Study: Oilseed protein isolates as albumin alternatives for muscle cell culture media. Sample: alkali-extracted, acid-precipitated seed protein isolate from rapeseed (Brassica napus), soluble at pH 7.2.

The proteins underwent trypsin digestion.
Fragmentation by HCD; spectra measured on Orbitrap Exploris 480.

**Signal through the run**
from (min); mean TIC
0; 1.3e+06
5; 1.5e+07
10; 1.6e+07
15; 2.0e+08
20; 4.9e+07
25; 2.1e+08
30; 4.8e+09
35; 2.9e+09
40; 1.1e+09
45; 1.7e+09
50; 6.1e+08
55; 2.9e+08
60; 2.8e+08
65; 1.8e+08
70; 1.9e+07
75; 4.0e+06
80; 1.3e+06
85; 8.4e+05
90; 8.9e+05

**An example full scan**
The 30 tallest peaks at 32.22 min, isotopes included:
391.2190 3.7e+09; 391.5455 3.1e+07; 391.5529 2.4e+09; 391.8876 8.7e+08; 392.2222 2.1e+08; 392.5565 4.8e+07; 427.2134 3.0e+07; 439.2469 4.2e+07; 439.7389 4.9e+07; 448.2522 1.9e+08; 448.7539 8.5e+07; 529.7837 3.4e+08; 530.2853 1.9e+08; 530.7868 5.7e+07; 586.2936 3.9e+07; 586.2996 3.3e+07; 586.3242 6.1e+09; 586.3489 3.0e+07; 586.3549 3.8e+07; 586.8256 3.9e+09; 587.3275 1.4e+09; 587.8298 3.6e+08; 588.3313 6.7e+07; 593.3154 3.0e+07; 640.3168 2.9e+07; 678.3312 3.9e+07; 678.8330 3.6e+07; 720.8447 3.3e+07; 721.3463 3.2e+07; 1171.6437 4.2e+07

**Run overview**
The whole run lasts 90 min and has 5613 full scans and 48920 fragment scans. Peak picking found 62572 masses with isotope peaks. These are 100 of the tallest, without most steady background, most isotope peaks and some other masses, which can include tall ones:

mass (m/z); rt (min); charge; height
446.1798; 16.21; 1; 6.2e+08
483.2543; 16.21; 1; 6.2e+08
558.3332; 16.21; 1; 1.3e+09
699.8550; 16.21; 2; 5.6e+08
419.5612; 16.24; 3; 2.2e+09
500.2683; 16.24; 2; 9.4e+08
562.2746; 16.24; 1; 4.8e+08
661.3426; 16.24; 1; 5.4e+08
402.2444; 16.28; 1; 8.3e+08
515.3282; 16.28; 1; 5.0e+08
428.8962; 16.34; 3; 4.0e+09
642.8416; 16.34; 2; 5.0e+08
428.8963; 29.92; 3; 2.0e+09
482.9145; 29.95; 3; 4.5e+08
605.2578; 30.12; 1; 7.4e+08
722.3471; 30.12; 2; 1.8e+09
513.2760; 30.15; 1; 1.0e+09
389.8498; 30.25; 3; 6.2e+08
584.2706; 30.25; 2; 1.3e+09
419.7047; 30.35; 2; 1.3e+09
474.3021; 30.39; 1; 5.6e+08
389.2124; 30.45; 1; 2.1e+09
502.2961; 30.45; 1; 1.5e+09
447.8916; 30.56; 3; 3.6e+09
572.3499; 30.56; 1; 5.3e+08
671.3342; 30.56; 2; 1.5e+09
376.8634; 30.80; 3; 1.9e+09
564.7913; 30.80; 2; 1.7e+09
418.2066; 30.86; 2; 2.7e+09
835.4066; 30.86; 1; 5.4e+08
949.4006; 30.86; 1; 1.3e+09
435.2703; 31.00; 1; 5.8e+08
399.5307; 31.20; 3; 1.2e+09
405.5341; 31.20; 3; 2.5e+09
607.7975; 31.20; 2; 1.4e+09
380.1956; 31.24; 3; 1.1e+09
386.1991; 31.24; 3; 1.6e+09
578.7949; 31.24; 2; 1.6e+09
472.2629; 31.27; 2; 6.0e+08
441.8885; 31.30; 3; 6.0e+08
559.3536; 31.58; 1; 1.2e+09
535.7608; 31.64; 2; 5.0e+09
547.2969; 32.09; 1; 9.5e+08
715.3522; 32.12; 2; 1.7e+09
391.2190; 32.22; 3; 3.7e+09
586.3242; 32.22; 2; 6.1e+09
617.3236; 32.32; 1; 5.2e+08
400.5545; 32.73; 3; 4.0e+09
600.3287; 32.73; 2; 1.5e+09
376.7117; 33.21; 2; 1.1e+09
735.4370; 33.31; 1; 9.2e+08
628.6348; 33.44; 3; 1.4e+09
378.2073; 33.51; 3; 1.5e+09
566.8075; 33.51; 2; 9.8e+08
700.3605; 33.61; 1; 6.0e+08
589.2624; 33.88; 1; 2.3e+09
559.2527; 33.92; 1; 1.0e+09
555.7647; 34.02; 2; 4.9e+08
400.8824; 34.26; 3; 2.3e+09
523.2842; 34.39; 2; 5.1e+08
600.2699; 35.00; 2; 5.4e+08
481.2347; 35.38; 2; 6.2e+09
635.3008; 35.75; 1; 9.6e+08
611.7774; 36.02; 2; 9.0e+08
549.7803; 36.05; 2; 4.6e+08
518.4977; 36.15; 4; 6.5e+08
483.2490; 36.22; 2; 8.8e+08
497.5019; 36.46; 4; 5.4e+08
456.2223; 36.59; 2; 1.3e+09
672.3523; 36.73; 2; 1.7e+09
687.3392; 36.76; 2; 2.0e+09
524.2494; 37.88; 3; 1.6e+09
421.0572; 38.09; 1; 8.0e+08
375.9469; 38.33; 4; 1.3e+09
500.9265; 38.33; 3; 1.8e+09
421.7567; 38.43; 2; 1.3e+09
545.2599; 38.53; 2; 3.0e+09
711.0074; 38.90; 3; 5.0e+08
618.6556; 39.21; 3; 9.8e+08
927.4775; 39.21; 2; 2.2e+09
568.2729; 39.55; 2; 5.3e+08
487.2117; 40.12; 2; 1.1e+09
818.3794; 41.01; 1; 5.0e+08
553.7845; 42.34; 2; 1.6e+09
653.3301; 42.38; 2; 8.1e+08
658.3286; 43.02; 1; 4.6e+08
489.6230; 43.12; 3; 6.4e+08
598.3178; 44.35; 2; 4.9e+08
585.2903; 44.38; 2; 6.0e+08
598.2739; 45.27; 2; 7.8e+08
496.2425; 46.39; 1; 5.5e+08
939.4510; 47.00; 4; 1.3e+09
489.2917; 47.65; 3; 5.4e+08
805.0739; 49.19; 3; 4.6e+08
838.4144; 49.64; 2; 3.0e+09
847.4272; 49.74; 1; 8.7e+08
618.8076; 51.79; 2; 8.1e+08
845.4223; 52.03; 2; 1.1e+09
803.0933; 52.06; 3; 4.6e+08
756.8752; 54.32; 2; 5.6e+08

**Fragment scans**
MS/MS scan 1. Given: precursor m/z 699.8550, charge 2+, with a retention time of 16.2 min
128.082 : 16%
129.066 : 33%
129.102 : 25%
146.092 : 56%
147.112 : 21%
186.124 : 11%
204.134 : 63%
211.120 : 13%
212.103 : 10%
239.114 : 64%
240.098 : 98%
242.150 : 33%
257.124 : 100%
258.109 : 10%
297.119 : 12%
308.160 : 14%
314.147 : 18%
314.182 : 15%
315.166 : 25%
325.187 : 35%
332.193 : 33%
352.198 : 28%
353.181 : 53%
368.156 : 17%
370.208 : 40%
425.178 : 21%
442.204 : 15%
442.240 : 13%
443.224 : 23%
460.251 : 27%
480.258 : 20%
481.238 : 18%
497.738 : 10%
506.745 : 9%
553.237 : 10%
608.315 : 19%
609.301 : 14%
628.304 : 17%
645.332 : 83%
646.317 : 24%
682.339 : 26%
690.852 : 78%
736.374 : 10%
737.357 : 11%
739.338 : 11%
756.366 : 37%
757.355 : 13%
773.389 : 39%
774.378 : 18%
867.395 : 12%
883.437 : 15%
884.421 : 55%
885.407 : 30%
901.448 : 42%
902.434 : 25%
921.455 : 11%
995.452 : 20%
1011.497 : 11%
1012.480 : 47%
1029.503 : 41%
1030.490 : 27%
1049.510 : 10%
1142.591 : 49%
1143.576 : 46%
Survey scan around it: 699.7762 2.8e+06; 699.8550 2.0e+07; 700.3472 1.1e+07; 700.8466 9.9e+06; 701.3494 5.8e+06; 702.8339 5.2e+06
Best match: QQIQQQGQQQGK (0.99)
Protein: Napin-2 (P01090) (or a close relative)
Identified fragments:
* 129.102 = y1-H2O
* 147.112 = y1
* 186.124 = y2-H2O
* 204.134 = y2
* 239.114 = b2-H2O
* 240.098 = b2-NH3
* 242.150 = int QI
* 257.124 = b2
* 314.147 = int QQG
* 314.182 = y3-H2O
* 315.166 = y3-NH3
* 332.193 = y3
* 352.198 = b3-H2O
* 353.181 = b3-NH3
* 370.208 = b3
* 442.204 = int QQQG
* 442.240 = y4-H2O
* 443.224 = y4-NH3
* 460.251 = y4
* 480.258 = b4-H2O
* 481.238 = b4-NH3
* 506.745 = y9-NH3++
* 608.315 = b5-H2O
* 609.301 = b5-NH3
* 628.304 = y6-NH3
* 645.332 = y6
* 690.852 = p-H2O++
* 736.374 = b6-H2O
* 737.357 = b6-NH3
* 756.366 = y7-NH3
* 773.389 = y7
* 884.421 = y8-NH3
* 901.448 = y8
* 921.455 = b8-H2O
* 1012.480 = y9-NH3
* 1029.503 = y9
* 1049.510 = b9-H2O
* 1142.591 = y10

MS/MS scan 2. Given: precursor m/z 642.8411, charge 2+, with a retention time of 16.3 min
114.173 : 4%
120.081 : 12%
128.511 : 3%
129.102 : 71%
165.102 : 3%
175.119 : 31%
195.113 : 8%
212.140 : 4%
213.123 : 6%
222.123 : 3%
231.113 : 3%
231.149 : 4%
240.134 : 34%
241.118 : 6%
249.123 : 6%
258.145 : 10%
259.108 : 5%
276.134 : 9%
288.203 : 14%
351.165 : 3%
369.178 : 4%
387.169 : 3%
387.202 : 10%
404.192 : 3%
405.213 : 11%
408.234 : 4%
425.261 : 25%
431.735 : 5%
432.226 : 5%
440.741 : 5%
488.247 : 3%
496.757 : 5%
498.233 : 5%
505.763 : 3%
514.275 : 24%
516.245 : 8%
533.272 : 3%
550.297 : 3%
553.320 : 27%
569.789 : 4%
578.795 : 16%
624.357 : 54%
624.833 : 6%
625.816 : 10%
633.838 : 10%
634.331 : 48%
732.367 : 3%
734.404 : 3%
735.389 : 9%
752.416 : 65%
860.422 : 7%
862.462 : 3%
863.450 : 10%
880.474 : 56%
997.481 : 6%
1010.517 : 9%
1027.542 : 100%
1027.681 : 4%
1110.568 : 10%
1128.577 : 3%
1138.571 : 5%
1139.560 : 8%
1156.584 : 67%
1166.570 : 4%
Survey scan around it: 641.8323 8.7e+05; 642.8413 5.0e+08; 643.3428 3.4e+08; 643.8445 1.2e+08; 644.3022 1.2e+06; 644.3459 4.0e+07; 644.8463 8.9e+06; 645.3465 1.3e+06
Best match: KEFQQAQHLR (0.99)
Protein: Napin-3 (P80208)
Identified fragments:
* 120.081 = imm. F
* 175.119 = y1
* 240.134 = b2-H2O
* 241.118 = b2-NH3
* 258.145 = b2
* 276.134 = int FQ
* 288.203 = y2
* 387.202 = b3-H2O
* 404.192 = int FQQ
* 405.213 = b3
* 408.234 = y3-NH3
* 425.261 = y3
* 432.226 = y7-NH3++
* 440.741 = y7++
* 505.763 = y8-NH3++
* 514.275 = y8++
* 516.245 = b4-NH3
* 533.272 = b4
* 553.320 = y4
* 569.789 = y9-H2O++
* 578.795 = y9++
* 624.357 = y5
* 633.838 = p-H2O++
* 634.331 = p-NH3++
* 732.367 = b6
* 735.389 = y6-NH3
* 752.416 = y6
* 860.422 = b7
* 863.450 = y7-NH3
* 880.474 = y7
* 997.481 = b8
* 1010.517 = y8-NH3
* 1027.542 = y8
* 1110.568 = b9
* 1138.571 = y9-H2O
* 1139.560 = y9-NH3
* 1156.584 = y9

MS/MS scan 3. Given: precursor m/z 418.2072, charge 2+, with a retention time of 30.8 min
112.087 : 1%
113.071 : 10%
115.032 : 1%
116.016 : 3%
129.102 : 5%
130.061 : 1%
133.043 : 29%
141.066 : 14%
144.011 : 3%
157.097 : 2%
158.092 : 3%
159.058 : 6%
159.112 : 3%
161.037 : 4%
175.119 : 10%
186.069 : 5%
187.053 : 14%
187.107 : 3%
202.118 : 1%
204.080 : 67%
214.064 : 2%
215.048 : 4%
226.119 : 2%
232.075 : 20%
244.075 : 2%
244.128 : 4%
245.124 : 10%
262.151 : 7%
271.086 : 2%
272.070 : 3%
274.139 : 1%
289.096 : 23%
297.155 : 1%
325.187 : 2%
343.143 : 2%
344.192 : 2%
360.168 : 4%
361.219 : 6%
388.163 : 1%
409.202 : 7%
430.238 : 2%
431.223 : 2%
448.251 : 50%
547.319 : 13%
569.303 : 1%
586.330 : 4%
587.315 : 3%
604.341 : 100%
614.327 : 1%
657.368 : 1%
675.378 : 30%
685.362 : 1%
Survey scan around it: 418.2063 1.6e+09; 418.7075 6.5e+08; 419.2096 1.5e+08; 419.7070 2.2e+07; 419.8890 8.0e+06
Best match: C[+57.0215]AGVSVSR (0.99)
Protein: Cruciferin CRU1 (CRU1, P33525)
Identified fragments:
* 112.087 = imm. R-NH3
* 129.102 = int GV-CO
* 133.043 = a1
* 157.097 = int GV
* 158.092 = y1-NH3
* 159.112 = int VS-CO
* 175.119 = y1
* 187.107 = int VS
* 204.080 = a2
* 214.064 = b2-H2O
* 226.119 = int GVS-H2O
* 232.075 = b2
* 244.128 = int GVS
* 245.124 = y2-NH3
* 262.151 = y2
* 271.086 = b3-H2O
* 274.139 = int SVS
* 289.096 = b3
* 344.192 = y3-NH3
* 360.168 = a4
* 361.219 = y3
* 388.163 = b4
* 409.202 = p-H2O++
* 430.238 = y4-H2O
* 431.223 = y4-NH3
* 448.251 = y4
* 547.319 = y5
* 586.330 = y6-H2O
* 587.315 = y6-NH3
* 604.341 = y6
* 657.368 = y7-H2O
* 675.378 = y7

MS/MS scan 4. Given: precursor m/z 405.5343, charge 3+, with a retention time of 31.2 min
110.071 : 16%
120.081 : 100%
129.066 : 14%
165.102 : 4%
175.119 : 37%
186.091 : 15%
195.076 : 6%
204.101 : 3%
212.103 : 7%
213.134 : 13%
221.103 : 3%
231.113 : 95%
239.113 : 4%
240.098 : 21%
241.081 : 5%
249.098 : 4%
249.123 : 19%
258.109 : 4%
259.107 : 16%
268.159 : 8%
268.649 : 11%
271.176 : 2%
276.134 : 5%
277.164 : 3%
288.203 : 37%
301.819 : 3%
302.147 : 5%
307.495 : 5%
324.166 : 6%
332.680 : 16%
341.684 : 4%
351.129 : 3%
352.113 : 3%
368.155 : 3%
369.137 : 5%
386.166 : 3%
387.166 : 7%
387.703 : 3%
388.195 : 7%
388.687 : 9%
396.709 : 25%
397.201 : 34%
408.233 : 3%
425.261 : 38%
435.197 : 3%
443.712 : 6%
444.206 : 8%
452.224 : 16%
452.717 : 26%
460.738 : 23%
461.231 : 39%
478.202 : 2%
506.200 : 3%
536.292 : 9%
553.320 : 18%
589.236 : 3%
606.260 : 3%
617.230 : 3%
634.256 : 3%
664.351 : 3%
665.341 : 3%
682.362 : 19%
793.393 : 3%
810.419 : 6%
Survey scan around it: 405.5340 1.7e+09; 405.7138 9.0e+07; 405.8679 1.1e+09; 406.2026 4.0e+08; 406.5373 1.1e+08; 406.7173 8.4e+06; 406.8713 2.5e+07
Best match: EFQQEQHLR (0.98)
Protein: Napin-1A (P24565)
Identified fragments:
* 110.071 = imm. H
* 120.081 = imm. F
* 175.119 = y1
* 213.134 = y3++
* 240.098 = int QE-H2O
* 249.123 = a2
* 258.109 = int QE
* 259.107 = b2-H2O
* 268.649 = y4-NH3++
* 271.176 = y2-NH3
* 276.134 = int FQ
* 277.164 = y4++
* 288.203 = y2
* 332.680 = y5-H2O++
* 341.684 = y5++
* 368.155 = int QQE-H2O
* 386.166 = int QQE
* 387.166 = b3-H2O
* 396.709 = y6-H2O++
* 397.201 = y6-NH3++
* 408.233 = y3-NH3
* 425.261 = y3
* 460.738 = y7-H2O++
* 461.231 = y7-NH3++
* 536.292 = y4-NH3
* 553.320 = y4
* 664.351 = y5-H2O
* 665.341 = y5-NH3
* 682.362 = y5
* 793.393 = y6-NH3
* 810.419 = y6

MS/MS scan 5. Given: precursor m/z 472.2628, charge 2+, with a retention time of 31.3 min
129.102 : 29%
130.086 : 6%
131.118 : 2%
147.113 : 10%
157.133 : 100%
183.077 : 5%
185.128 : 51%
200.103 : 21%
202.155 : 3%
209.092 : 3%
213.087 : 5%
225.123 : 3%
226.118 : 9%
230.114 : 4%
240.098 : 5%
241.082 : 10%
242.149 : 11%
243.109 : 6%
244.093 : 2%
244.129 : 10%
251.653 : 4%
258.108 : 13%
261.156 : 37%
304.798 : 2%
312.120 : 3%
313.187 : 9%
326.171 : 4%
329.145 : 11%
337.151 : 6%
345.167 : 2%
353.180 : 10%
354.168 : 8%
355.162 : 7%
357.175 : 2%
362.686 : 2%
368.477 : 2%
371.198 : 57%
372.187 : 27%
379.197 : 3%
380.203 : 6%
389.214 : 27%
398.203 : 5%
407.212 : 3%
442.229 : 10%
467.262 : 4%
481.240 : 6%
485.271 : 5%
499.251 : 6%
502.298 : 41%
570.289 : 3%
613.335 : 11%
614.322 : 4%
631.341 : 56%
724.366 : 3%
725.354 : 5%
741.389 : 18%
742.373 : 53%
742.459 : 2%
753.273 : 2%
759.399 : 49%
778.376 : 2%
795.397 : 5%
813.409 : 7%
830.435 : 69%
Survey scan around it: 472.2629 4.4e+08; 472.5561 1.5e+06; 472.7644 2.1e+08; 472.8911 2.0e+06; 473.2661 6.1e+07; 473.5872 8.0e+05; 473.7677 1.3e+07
Best match: LAQELQNK (0.99)
Protein: 11S globulin (BnaA08g13680D, A0A078FMU9)
Identified fragments:
* 129.102 = y1-H2O
* 130.086 = y1-NH3
* 147.113 = y1
* 157.133 = a2
* 185.128 = b2
* 200.103 = int AQ
* 230.114 = int QE-CO
* 240.098 = int QE-H2O
* 242.149 = int LQ
* 243.109 = int QN
* 244.129 = y2-NH3
* 251.653 = y4++
* 258.108 = int QE
* 261.156 = y2
* 313.187 = b3
* 329.145 = int AQE
* 371.198 = y6-H2O++
* 372.187 = y3-NH3
* 380.203 = y6++
* 389.214 = y3
* 407.212 = y7-NH3++
* 442.229 = b4
* 485.271 = y4-NH3
* 499.251 = int QELQ
* 502.298 = y4
* 613.335 = y5-H2O
* 631.341 = y5
* 741.389 = y6-H2O
* 742.373 = y6-NH3
* 759.399 = y6
* 813.409 = y7-NH3
* 830.435 = y7

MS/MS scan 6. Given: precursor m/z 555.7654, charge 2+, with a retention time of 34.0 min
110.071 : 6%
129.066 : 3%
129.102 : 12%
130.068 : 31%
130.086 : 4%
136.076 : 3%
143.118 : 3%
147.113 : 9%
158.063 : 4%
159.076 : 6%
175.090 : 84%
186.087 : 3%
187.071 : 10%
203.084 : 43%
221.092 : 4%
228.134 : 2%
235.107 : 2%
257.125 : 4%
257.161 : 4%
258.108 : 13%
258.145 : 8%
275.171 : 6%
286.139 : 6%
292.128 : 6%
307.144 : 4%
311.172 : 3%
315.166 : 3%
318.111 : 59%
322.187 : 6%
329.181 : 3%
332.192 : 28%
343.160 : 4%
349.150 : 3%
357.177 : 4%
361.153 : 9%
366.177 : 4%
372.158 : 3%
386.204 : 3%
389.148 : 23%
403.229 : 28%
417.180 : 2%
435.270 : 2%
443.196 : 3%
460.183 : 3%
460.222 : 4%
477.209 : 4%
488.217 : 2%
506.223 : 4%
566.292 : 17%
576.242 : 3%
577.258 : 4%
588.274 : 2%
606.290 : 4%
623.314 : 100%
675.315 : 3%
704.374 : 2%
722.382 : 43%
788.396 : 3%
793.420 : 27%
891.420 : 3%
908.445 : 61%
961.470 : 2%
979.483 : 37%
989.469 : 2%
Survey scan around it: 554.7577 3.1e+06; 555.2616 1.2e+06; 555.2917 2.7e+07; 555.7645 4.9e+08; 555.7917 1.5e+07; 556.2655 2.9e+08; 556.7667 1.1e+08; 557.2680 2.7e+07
Best match: MADAVGYAGQK (0.99)
Protein: Oleosin S2-2 (S2, C3S7F1)
Identified fragments:
* 129.066 = int AG
* 129.102 = y1-H2O
* 130.086 = y1-NH3
* 136.076 = imm. Y
* 147.113 = y1
* 159.076 = int AD-CO
* 175.090 = a2
* 186.087 = int GQ
* 187.071 = int AD
* 203.084 = b2
* 221.092 = int GY
* 228.134 = int AVG
* 235.107 = int YA
* 257.125 = int AGQ
* 257.161 = y2-H2O
* 258.108 = int ADA
* 258.145 = y2-NH3
* 275.171 = y2
* 286.139 = int DAV
* 292.128 = int GYA
* 315.166 = y3-NH3
* 318.111 = b3
* 332.192 = y3
* 343.160 = int DAVG
* 349.150 = int GYAG
* 357.177 = int ADAV
* 361.153 = a4
* 386.204 = y4-NH3
* 389.148 = b4
* 403.229 = y4
* 460.222 = a5
* 488.217 = b5
* 566.292 = y5
* 606.290 = y6-NH3
* 623.314 = y6
* 722.382 = y7
* 793.420 = y8
* 891.420 = y9-NH3
* 908.445 = y9
* 961.470 = y10-H2O
* 979.483 = y10
Further peaks fit a co-eluting peptide: ALHIVGPDC[+57.0215]K, charge 2, m/z 555.29; its peaks: y2 307.144, b3 322.187, b4 435.270, y5 576.242, y6 675.315, y7 788.396

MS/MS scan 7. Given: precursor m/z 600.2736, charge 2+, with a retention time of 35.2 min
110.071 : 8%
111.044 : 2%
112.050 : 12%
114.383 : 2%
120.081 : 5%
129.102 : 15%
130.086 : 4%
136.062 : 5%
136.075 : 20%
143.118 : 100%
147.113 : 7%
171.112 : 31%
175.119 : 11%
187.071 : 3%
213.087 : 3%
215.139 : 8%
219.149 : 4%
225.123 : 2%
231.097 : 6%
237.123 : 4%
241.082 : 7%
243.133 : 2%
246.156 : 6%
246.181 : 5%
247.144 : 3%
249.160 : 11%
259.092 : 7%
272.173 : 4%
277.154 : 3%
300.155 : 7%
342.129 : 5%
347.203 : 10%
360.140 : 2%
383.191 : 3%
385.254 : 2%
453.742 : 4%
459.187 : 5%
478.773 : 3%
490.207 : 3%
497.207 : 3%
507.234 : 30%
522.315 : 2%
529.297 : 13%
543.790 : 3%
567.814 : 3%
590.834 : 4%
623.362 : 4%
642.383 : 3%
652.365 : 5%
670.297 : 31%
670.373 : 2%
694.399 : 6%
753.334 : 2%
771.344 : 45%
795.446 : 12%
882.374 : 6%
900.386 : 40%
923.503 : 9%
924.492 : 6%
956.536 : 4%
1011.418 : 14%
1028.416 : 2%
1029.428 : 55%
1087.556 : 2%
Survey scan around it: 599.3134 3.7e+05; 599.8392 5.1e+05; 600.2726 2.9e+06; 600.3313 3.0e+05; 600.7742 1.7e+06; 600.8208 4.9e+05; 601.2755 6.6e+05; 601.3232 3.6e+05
Best match: GIEETYC[+57.0215]TAR (0.99)
Protein: 11S globulin (BnaC08g43570D, A0A078FAN5)
Identified fragments:
* 136.075 = imm. Y
* 143.118 = a2
* 171.112 = b2
* 175.119 = y1
* 213.087 = int ET-H2O
* 215.139 = int IE-CO
* 225.123 = int IE-H2O
* 231.097 = int ET
* 241.082 = int EE-H2O
* 243.133 = int IE
* 246.156 = y2
* 259.092 = int EE
* 300.155 = b3
* 342.129 = int EET-H2O
* 347.203 = y3
* 360.140 = int EET
* 490.207 = y4-NH3
* 507.234 = y4
* 670.297 = y5
* 753.334 = y6-H2O
* 771.344 = y6
* 882.374 = y7-H2O
* 900.386 = y7
* 1011.418 = y8-H2O
* 1029.428 = y8

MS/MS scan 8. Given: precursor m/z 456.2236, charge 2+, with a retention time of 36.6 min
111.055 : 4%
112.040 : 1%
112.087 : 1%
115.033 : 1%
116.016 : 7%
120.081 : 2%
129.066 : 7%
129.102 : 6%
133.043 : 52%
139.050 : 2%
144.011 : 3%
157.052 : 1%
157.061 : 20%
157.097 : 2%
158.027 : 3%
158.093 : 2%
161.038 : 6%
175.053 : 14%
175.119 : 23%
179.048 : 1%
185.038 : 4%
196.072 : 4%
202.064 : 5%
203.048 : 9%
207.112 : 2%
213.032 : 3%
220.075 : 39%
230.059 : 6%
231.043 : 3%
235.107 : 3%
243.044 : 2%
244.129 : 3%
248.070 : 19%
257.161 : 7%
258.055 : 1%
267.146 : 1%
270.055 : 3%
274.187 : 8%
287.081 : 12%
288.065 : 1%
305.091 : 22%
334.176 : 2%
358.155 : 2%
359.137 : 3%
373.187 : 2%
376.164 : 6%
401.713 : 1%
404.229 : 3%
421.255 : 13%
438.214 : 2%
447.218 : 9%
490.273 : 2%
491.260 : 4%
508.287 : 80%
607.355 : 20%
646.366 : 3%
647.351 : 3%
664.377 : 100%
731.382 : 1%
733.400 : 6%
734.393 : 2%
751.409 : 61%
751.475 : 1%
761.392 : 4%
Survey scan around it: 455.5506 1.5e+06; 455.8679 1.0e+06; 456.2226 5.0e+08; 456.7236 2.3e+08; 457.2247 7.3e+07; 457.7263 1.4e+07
Best match: C[+57.0215]SGVSFVR (0.99)
Protein: Cruciferin (CRUA, P11090) (or a close relative)
Identified fragments:
* 112.087 = imm. R-NH3
* 120.081 = imm. F
* 129.102 = int GV-CO
* 133.043 = a1
* 157.097 = int GV
* 158.093 = y1-NH3
* 175.119 = y1
* 207.112 = int SF-CO
* 220.075 = a2
* 230.059 = b2-H2O
* 235.107 = int SF
* 244.129 = int SGV
* 248.070 = b2
* 257.161 = y2-NH3
* 274.187 = y2
* 287.081 = b3-H2O
* 305.091 = b3
* 334.176 = int VSF
* 404.229 = y3-NH3
* 421.255 = y3
* 447.218 = p-H2O++
* 490.273 = y4-H2O
* 491.260 = y4-NH3
* 508.287 = y4
* 607.355 = y5
* 646.366 = y6-H2O
* 647.351 = y6-NH3
* 664.377 = y6
* 733.400 = y7-H2O
* 751.409 = y7

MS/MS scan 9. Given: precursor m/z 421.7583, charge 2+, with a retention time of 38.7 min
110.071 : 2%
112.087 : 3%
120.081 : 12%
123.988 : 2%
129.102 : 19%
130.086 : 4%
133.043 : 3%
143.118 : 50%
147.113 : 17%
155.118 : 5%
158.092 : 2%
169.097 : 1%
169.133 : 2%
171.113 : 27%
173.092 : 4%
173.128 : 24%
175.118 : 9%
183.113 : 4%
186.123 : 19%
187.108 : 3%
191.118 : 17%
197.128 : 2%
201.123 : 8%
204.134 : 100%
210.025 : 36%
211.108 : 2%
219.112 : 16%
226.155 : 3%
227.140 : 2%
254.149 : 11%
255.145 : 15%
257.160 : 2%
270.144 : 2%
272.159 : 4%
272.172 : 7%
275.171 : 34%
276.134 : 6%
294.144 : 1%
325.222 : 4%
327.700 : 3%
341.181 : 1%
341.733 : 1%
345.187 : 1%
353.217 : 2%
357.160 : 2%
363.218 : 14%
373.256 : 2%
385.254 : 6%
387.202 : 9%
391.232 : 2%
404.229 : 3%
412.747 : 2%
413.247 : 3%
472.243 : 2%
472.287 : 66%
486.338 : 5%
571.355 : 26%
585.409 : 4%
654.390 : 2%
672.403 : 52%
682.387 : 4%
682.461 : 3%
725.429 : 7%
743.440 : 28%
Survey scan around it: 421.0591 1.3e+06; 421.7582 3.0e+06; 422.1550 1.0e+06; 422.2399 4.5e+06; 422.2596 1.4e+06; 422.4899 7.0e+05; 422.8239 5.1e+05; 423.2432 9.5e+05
Best match: VATVSLPR (0.99)
Protein: Trypsin (P00761, Sus scrofa), a common contaminant
Identified fragments:
* 112.087 = imm. R-NH3
* 143.118 = a2
* 158.092 = y1-NH3
* 169.097 = int VS-H2O
* 171.113 = b2
* 173.092 = int AT
* 173.128 = int TV-CO
* 175.118 = y1
* 183.113 = int TV-H2O
* 187.108 = int VS
* 201.123 = int TV
* 254.149 = b3-H2O
* 255.145 = y2-NH3
* 272.159 = b3
* 272.172 = y2
* 327.700 = y6-H2O++
* 353.217 = b4-H2O
* 363.218 = y7-H2O++
* 385.254 = y3
* 413.247 = p-NH3++
* 472.287 = y4
* 654.390 = y6-H2O
* 672.403 = y6
* 725.429 = y7-H2O
* 743.440 = y7

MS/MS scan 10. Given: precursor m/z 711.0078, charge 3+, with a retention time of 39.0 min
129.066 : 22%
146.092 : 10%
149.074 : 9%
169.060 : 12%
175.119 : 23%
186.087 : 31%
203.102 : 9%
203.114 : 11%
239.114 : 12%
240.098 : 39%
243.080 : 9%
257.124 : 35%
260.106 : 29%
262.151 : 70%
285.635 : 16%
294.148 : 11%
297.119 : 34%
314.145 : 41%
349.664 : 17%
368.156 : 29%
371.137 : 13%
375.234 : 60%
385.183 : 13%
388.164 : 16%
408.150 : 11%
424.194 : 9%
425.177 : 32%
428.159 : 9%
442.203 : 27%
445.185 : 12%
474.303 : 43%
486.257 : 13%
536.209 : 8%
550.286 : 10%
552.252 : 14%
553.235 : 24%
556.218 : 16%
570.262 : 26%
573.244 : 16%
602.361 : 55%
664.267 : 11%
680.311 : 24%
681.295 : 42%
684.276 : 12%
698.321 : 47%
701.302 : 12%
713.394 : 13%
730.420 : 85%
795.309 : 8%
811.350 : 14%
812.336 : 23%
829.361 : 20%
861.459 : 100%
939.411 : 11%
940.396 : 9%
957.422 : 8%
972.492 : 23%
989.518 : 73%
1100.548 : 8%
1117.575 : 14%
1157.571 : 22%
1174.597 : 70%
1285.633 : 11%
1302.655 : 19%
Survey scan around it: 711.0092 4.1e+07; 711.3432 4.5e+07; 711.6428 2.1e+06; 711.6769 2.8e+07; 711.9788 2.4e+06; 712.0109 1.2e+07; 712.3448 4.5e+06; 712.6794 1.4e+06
Best match: QQQGQQMQGQQMQQVISR (0.99)
Protein: Napin embryo-specific (P09893)
Identified fragments:
* 175.119 = y1
* 186.087 = int QG
* 239.114 = b2-H2O
* 240.098 = b2-NH3
* 257.124 = b2
* 260.106 = int QM
* 262.151 = y2
* 314.145 = int QQG
* 368.156 = b3-NH3
* 375.234 = y3
* 385.183 = b3
* 388.164 = int QQM
* 424.194 = b4-H2O
* 425.177 = b4-NH3
* 442.203 = b4
* 445.185 = int GQQM
* 474.303 = y4
* 486.257 = y8-H2O++
* 550.286 = y9-H2O++
* 552.252 = b5-H2O
* 553.235 = b5-NH3
* 570.262 = b5
* 602.361 = y5
* 680.311 = b6-H2O
* 681.295 = b6-NH3
* 698.321 = b6
* 713.394 = y6-NH3
* 730.420 = y6
* 811.350 = b7-H2O
* 812.336 = b7-NH3
* 829.361 = b7
* 861.459 = y7
* 939.411 = b8-H2O
* 940.396 = b8-NH3
* 957.422 = b8
* 972.492 = y8-NH3
* 989.518 = y8
* 1100.548 = y9-NH3
* 1117.575 = y9
* 1157.571 = y10-NH3
* 1174.597 = y10
* 1285.633 = y11-NH3
* 1302.655 = y11

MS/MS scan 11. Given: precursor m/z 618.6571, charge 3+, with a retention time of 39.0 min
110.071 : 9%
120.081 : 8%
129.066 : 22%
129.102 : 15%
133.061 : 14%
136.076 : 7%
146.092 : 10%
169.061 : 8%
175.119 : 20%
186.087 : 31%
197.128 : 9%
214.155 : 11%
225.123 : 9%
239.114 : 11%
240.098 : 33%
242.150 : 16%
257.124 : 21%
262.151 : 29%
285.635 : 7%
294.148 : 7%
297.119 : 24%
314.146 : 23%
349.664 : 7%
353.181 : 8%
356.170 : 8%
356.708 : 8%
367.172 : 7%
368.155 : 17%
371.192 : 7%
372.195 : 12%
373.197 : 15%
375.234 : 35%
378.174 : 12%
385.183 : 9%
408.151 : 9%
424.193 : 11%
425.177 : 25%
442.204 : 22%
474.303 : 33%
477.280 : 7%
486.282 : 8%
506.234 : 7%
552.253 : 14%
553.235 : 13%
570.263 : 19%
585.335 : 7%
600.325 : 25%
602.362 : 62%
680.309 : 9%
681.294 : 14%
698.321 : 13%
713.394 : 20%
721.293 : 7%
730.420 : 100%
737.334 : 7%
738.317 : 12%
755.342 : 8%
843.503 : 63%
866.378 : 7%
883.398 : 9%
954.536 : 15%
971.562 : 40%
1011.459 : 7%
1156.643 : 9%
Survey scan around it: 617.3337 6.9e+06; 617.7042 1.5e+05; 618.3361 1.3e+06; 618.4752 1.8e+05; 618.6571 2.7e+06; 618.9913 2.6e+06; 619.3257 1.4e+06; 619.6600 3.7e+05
Best match: QQQGQQGQQLQQVISR (0.99)
Protein: Napin (NAP1, P17333) (or a close relative)
Identified fragments:
* 175.119 = y1
* 186.087 = int QG
* 214.155 = int QL-CO
* 239.114 = b2-H2O
* 240.098 = b2-NH3
* 242.150 = int QL
* 257.124 = b2
* 262.151 = y2
* 314.146 = int QQG
* 356.708 = y6-H2O++
* 367.172 = b3-H2O
* 368.155 = b3-NH3
* 375.234 = y3
* 385.183 = b3
* 424.193 = b4-H2O
* 425.177 = b4-NH3
* 442.204 = b4
* 474.303 = y4
* 477.280 = y8-H2O++
* 486.282 = y8++
* 552.253 = b5-H2O
* 553.235 = b5-NH3
* 570.263 = b5
* 585.335 = y5-NH3
* 602.362 = y5
* 680.309 = b6-H2O
* 681.294 = b6-NH3
* 698.321 = b6
* 713.394 = y6-NH3
* 730.420 = y6
* 737.334 = b7-H2O
* 738.317 = b7-NH3
* 755.342 = b7
* 843.503 = y7
* 866.378 = b8-NH3
* 883.398 = b8
* 954.536 = y8-NH3
* 971.562 = y8
* 1011.459 = b9
* 1156.643 = y10

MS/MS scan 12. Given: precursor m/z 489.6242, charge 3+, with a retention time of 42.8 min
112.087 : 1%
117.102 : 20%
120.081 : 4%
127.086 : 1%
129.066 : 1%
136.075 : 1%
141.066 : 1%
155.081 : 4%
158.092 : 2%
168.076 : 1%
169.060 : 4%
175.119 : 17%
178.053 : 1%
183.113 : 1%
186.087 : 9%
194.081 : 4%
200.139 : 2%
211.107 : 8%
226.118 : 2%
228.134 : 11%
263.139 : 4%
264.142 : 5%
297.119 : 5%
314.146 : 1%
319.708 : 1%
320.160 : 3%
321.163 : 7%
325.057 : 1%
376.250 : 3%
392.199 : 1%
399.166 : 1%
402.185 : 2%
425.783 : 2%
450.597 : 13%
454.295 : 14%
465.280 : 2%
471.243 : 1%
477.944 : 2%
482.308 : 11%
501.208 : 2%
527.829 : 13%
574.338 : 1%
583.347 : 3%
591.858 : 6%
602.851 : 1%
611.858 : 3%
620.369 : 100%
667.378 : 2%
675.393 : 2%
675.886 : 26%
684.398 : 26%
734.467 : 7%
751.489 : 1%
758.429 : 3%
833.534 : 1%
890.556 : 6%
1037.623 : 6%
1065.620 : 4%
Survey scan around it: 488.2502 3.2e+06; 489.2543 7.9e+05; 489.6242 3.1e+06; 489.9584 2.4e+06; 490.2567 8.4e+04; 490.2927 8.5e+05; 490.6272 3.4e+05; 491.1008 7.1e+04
Best match: VQGQFGVIRPPLR (0.99)
Protein: Cruciferin CRU4 (CRU4, P33522)
Identified fragments:
* 112.087 = imm. R-NH3
* 120.081 = imm. F
* 158.092 = y1-NH3
* 175.119 = y1
* 186.087 = int QG
* 200.139 = a2
* 211.107 = b2-NH3
* 228.134 = b2
* 314.146 = int QGQ
* 319.708 = y5++
* 376.250 = y6++
* 425.783 = y7++
* 454.295 = y8++
* 465.280 = y4-NH3
* 482.308 = y4
* 527.829 = y9++
* 583.347 = y10-NH3++
* 591.858 = y10++
* 611.858 = y11-NH3++
* 620.369 = y11++
* 675.886 = y12-NH3++
* 684.398 = y12++
* 734.467 = y6-NH3
* 751.489 = y6
* 833.534 = y7-NH3
* 890.556 = y8-NH3
* 1037.623 = y9-NH3

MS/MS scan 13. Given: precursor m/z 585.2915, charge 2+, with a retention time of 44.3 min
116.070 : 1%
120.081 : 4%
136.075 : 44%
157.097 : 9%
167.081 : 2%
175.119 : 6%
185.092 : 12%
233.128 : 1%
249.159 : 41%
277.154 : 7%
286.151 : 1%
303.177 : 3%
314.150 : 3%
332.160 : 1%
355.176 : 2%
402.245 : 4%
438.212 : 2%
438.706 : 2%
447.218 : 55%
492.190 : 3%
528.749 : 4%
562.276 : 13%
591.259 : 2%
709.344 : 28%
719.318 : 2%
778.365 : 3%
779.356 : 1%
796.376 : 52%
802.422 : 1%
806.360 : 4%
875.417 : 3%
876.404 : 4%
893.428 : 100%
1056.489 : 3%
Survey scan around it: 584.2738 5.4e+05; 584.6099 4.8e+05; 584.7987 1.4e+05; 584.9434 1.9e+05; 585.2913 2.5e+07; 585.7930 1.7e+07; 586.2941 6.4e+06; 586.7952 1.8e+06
Best match: IYPSFC[+57.0215]VQR (0.99)
Protein: Uncharacterized protein (HID58_063467, A0ABQ8A4D4)
Identified fragments:
* 120.081 = imm. F
* 136.075 = imm. Y
* 157.097 = int PS-CO
* 167.081 = int PS-H2O
* 175.119 = y1
* 185.092 = int PS
* 249.159 = a2
* 277.154 = b2
* 286.151 = y2-NH3
* 303.177 = y2
* 314.150 = int PSF-H2O
* 332.160 = int PSF
* 355.176 = y5++
* 402.245 = y3
* 438.212 = y7-H2O++
* 438.706 = y7-NH3++
* 447.218 = y7++
* 492.190 = int PSFC[+57.0215]
* 528.749 = y8++
* 562.276 = y4
* 591.259 = int PSFC[+57.0215]V
* 709.344 = y5
* 719.318 = int PSFC[+57.0215]VQ
* 778.365 = y6-H2O
* 779.356 = y6-NH3
* 796.376 = y6
* 875.417 = y7-H2O
* 876.404 = y7-NH3
* 893.428 = y7
* 1056.489 = y8

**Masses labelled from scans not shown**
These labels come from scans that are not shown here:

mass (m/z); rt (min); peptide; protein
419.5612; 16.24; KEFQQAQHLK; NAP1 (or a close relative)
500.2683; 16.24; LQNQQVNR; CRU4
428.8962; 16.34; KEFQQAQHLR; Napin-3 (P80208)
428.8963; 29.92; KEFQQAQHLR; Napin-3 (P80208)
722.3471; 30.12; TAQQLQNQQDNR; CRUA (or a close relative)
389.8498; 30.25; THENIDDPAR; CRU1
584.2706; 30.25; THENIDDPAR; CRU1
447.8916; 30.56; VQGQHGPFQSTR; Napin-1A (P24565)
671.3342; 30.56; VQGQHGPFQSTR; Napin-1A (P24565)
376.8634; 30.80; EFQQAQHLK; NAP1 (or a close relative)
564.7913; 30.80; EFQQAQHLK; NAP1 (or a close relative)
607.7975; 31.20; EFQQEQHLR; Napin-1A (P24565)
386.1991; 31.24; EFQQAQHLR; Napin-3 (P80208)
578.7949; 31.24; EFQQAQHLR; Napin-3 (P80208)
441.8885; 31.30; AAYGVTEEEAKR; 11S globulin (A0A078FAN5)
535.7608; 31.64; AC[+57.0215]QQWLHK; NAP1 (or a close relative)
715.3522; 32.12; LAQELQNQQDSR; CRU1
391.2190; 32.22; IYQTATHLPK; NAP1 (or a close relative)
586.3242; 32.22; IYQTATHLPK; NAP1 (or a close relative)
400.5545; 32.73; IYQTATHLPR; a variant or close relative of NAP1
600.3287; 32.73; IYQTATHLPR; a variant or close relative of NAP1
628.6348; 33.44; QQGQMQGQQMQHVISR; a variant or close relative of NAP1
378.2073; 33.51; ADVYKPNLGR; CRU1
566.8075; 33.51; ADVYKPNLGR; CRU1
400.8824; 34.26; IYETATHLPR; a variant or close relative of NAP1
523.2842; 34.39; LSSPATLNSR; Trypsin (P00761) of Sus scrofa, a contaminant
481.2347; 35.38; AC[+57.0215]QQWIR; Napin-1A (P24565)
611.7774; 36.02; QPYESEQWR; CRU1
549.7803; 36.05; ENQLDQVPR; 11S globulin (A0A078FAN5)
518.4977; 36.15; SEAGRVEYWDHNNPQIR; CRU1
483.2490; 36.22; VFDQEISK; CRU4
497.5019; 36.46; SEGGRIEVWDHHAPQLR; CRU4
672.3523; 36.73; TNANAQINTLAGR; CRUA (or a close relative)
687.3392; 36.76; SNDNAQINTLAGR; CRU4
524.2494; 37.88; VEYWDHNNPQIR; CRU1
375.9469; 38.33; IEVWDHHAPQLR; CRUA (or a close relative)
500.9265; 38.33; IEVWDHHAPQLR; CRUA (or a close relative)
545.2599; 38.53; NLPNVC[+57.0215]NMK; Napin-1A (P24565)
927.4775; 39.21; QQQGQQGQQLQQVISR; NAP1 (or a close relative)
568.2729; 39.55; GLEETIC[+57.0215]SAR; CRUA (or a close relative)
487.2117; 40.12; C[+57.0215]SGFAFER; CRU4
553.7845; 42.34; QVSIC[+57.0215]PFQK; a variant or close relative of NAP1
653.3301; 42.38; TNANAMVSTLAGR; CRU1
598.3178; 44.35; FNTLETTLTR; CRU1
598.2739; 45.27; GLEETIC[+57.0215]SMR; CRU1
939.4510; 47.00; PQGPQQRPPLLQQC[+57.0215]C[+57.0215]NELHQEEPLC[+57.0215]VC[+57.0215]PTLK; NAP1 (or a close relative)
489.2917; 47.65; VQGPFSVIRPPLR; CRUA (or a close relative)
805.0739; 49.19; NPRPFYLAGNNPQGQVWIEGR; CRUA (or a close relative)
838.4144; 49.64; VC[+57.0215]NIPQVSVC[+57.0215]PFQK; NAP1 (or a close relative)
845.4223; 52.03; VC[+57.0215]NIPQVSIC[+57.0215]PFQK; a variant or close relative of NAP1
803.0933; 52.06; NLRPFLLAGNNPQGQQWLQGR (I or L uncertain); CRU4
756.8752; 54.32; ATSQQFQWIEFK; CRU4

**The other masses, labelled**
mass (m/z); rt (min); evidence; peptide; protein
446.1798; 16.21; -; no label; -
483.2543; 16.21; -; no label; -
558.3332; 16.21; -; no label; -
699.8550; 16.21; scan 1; QQIQQQGQQQGK; Napin-2 (P01090) (or a close relative)
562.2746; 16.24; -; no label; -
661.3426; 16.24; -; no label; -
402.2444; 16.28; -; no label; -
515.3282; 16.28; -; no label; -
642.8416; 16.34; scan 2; KEFQQAQHLR; Napin-3 (P80208)
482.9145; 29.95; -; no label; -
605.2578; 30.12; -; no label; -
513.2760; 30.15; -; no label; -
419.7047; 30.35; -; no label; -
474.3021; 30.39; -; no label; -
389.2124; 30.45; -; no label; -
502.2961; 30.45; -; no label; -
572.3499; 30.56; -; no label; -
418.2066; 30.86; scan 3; C[+57.0215]AGVSVSR; CRU1
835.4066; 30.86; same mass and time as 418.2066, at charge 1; C[+57.0215]AGVSVSR; CRU1
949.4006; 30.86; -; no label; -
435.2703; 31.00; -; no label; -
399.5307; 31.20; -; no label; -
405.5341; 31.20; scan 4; EFQQEQHLR; Napin-1A (P24565)
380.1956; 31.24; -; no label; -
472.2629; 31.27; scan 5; LAQELQNK; 11S globulin (A0A078FMU9)
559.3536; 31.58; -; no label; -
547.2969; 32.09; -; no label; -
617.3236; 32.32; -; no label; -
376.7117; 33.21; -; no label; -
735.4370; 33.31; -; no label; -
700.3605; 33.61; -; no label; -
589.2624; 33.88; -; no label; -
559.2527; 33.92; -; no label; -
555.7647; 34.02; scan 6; MADAVGYAGQK; S2
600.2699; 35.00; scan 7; GIEETYC[+57.0215]TAR; 11S globulin (A0A078FAN5)
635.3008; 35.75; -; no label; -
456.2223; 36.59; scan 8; C[+57.0215]SGVSFVR; CRUA (or a close relative)
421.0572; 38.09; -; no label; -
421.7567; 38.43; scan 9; VATVSLPR; Trypsin (P00761) of Sus scrofa, a contaminant
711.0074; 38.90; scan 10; QQQGQQMQGQQMQQVISR; Napin embryo-specific (P09893)
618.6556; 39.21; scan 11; QQQGQQGQQLQQVISR; NAP1 (or a close relative)
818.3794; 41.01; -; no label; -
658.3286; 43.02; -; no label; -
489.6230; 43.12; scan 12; VQGQFGVIRPPLR; CRU4
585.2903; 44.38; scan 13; IYPSFC[+57.0215]VQR; Uncharacterized protein (A0ABQ8A4D4)
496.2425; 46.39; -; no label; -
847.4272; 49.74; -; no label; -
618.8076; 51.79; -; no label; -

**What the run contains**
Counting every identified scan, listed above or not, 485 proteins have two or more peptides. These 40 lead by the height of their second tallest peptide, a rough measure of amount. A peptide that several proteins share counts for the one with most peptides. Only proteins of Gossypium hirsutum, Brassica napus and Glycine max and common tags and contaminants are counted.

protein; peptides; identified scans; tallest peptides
Napin (NAP1, P17333); 131; 895; 6.1e+09 5.0e+09 4.0e+09
Napin-1A (P24565); 38; 217; 6.2e+09 3.6e+09 3.0e+09
Cruciferin (CRUA, P11090); 146; 748; 1.8e+09 1.8e+09 1.7e+09
Cruciferin CRU1 (CRU1, P33525); 158; 854; 2.7e+09 1.7e+09 1.6e+09
Napin-3 (P80208); 10; 122; 4.0e+09 1.6e+09 1.7e+08
Cruciferin CRU4 (CRU4, P33522); 141; 792; 2.0e+09 1.1e+09 9.4e+08
11S globulin (BnaC08g43570D, A0A078FAN5); 79; 364; 6.0e+08 5.4e+08 4.6e+08
Trypsin (P00761, Sus scrofa), a common contaminant; 8; 63; 1.3e+09 5.1e+08 2.7e+08
Uncharacterized protein (HID58_063467, A0ABQ8A4D4); 12; 55; 6.0e+08 3.3e+08 2.4e+08
Napin embryo-specific (P09893); 12; 72; 5.0e+08 2.8e+08 2.4e+07
BnaC05g03600D protein (BnaC05g03600D, A0A078FAS4); 34; 192; 2.8e+08 2.1e+08 1.6e+08
11S globulin (BnaA08g13680D, A0A078FMU9); 42; 190; 6.0e+08 2.1e+08 9.6e+07
Jacalin-type lectin domain-containing protein (HID58_002894, A0ABQ8ENJ6); 77; 261; 1.9e+08 1.7e+08 1.5e+08
Oleosin S2-2 (S2, C3S7F1); 28; 99; 4.9e+08 1.6e+08 1.5e+08
hypothetical protein (DARMORV10_A03P28880.1, A0A816WF81); 16; 56; 1.5e+08 1.4e+08 1.0e+08
hypothetical protein (BnaA01g24560D, A0A078H9R3); 49; 187; 1.2e+08 1.0e+08 6.5e+07
Napin-2 (P01090); 7; 27; 5.6e+08 1.0e+08 1.7e+07
BnaAnng05720D protein (BnaAnng05720D, A0A078HPD4); 41; 186; 1.1e+08 9.3e+07 8.1e+07
Peroxiredoxin (DARMORV10_C05P35800.1, A0A816L1W2); 32; 127; 1.3e+08 8.9e+07 7.9e+07
hypothetical protein (BnaC03g61870D, A0A078HF78); 60; 216; 1.9e+08 8.5e+07 7.9e+07
Defensin-like protein 1 (AFP1, P69240); 9; 29; 3.7e+08 8.5e+07 7.3e+07
BnaC04g15710D protein (BnaC04g15710D, A0A078FTS7); 43; 206; 2.6e+08 8.1e+07 7.8e+07
hypothetical protein (DARMORV10_C05P48830.1, A0A816LR41); 33; 104; 1.5e+08 8.1e+07 6.6e+07
hypothetical protein (DARMORV10_A06P20970.1, A0A816SWR0); 36; 94; 3.4e+08 8.0e+07 6.1e+07
Bifunctional inhibitor/plant lipid transfer protein/seed storage helical domain-containing protein (HID58_080652, A0ABQ7Y893); 15; 40; 6.5e+07 6.3e+07 4.6e+07
hypothetical protein (DARMORV10_C01P34590.1, A0A816RKC7); 33; 106; 6.4e+07 5.4e+07 5.2e+07
hypothetical protein (DARMORV10_A09P10080.1, A0A816NPL7); 23; 88; 2.0e+08 5.4e+07 3.6e+07
Peptidyl-prolyl cis-trans isomerase (BnaC03g60160D, A0A078DMP0); 14; 63; 8.8e+07 5.4e+07 2.9e+07
Oleosin Bn-III (P29110); 20; 91; 7.6e+07 5.0e+07 4.8e+07
Jacalin-type lectin domain-containing protein (HID58_070512, A0ABQ7YZ06); 55; 150; 8.5e+07 4.8e+07 4.8e+07
Non-specific lipid-transfer protein 2 (LTP2, Q42615); 5; 21; 7.5e+07 4.8e+07 1.6e+07
Dehydrin (HID58_083103, A0ABQ7YCM2); 12; 34; 1.1e+08 4.6e+07 2.5e+07
Oleosin (BnaA03g47170D, C3S7G3); 4; 14; 4.9e+07 4.4e+07 2.5e+07
Late embryogenesis abundant protein 76 (P13934); 14; 39; 6.4e+07 4.3e+07 4.1e+07
Oleosin (DARMORV10_C04P47220.1, A0A816JS72); 10; 30; 1.1e+08 4.1e+07 2.4e+07
hypothetical protein (DARMORV10_C04P69790.1, A0A816K7S8); 34; 83; 4.4e+07 3.9e+07 3.2e+07
Seed biotin-containing protein SBP65 (HID58_016451, A0ABQ8DMY3); 14; 45; 3.9e+07 3.7e+07 3.5e+07
glyceraldehyde-3-phosphate dehydrogenase (phosphorylating) (DARMORV10_A08P32290.1, A0A817AKH6); 29; 78; 3.6e+07 3.3e+07 3.0e+07
SMP domain-containing protein (HID58_018929, A0ABQ8DBS2); 23; 73; 3.8e+07 3.2e+07 2.6e+07
hypothetical protein (DARMORV10_A10P28950.1, A0A817B8J5); 11; 38; 1.1e+08 3.2e+07 1.4e+07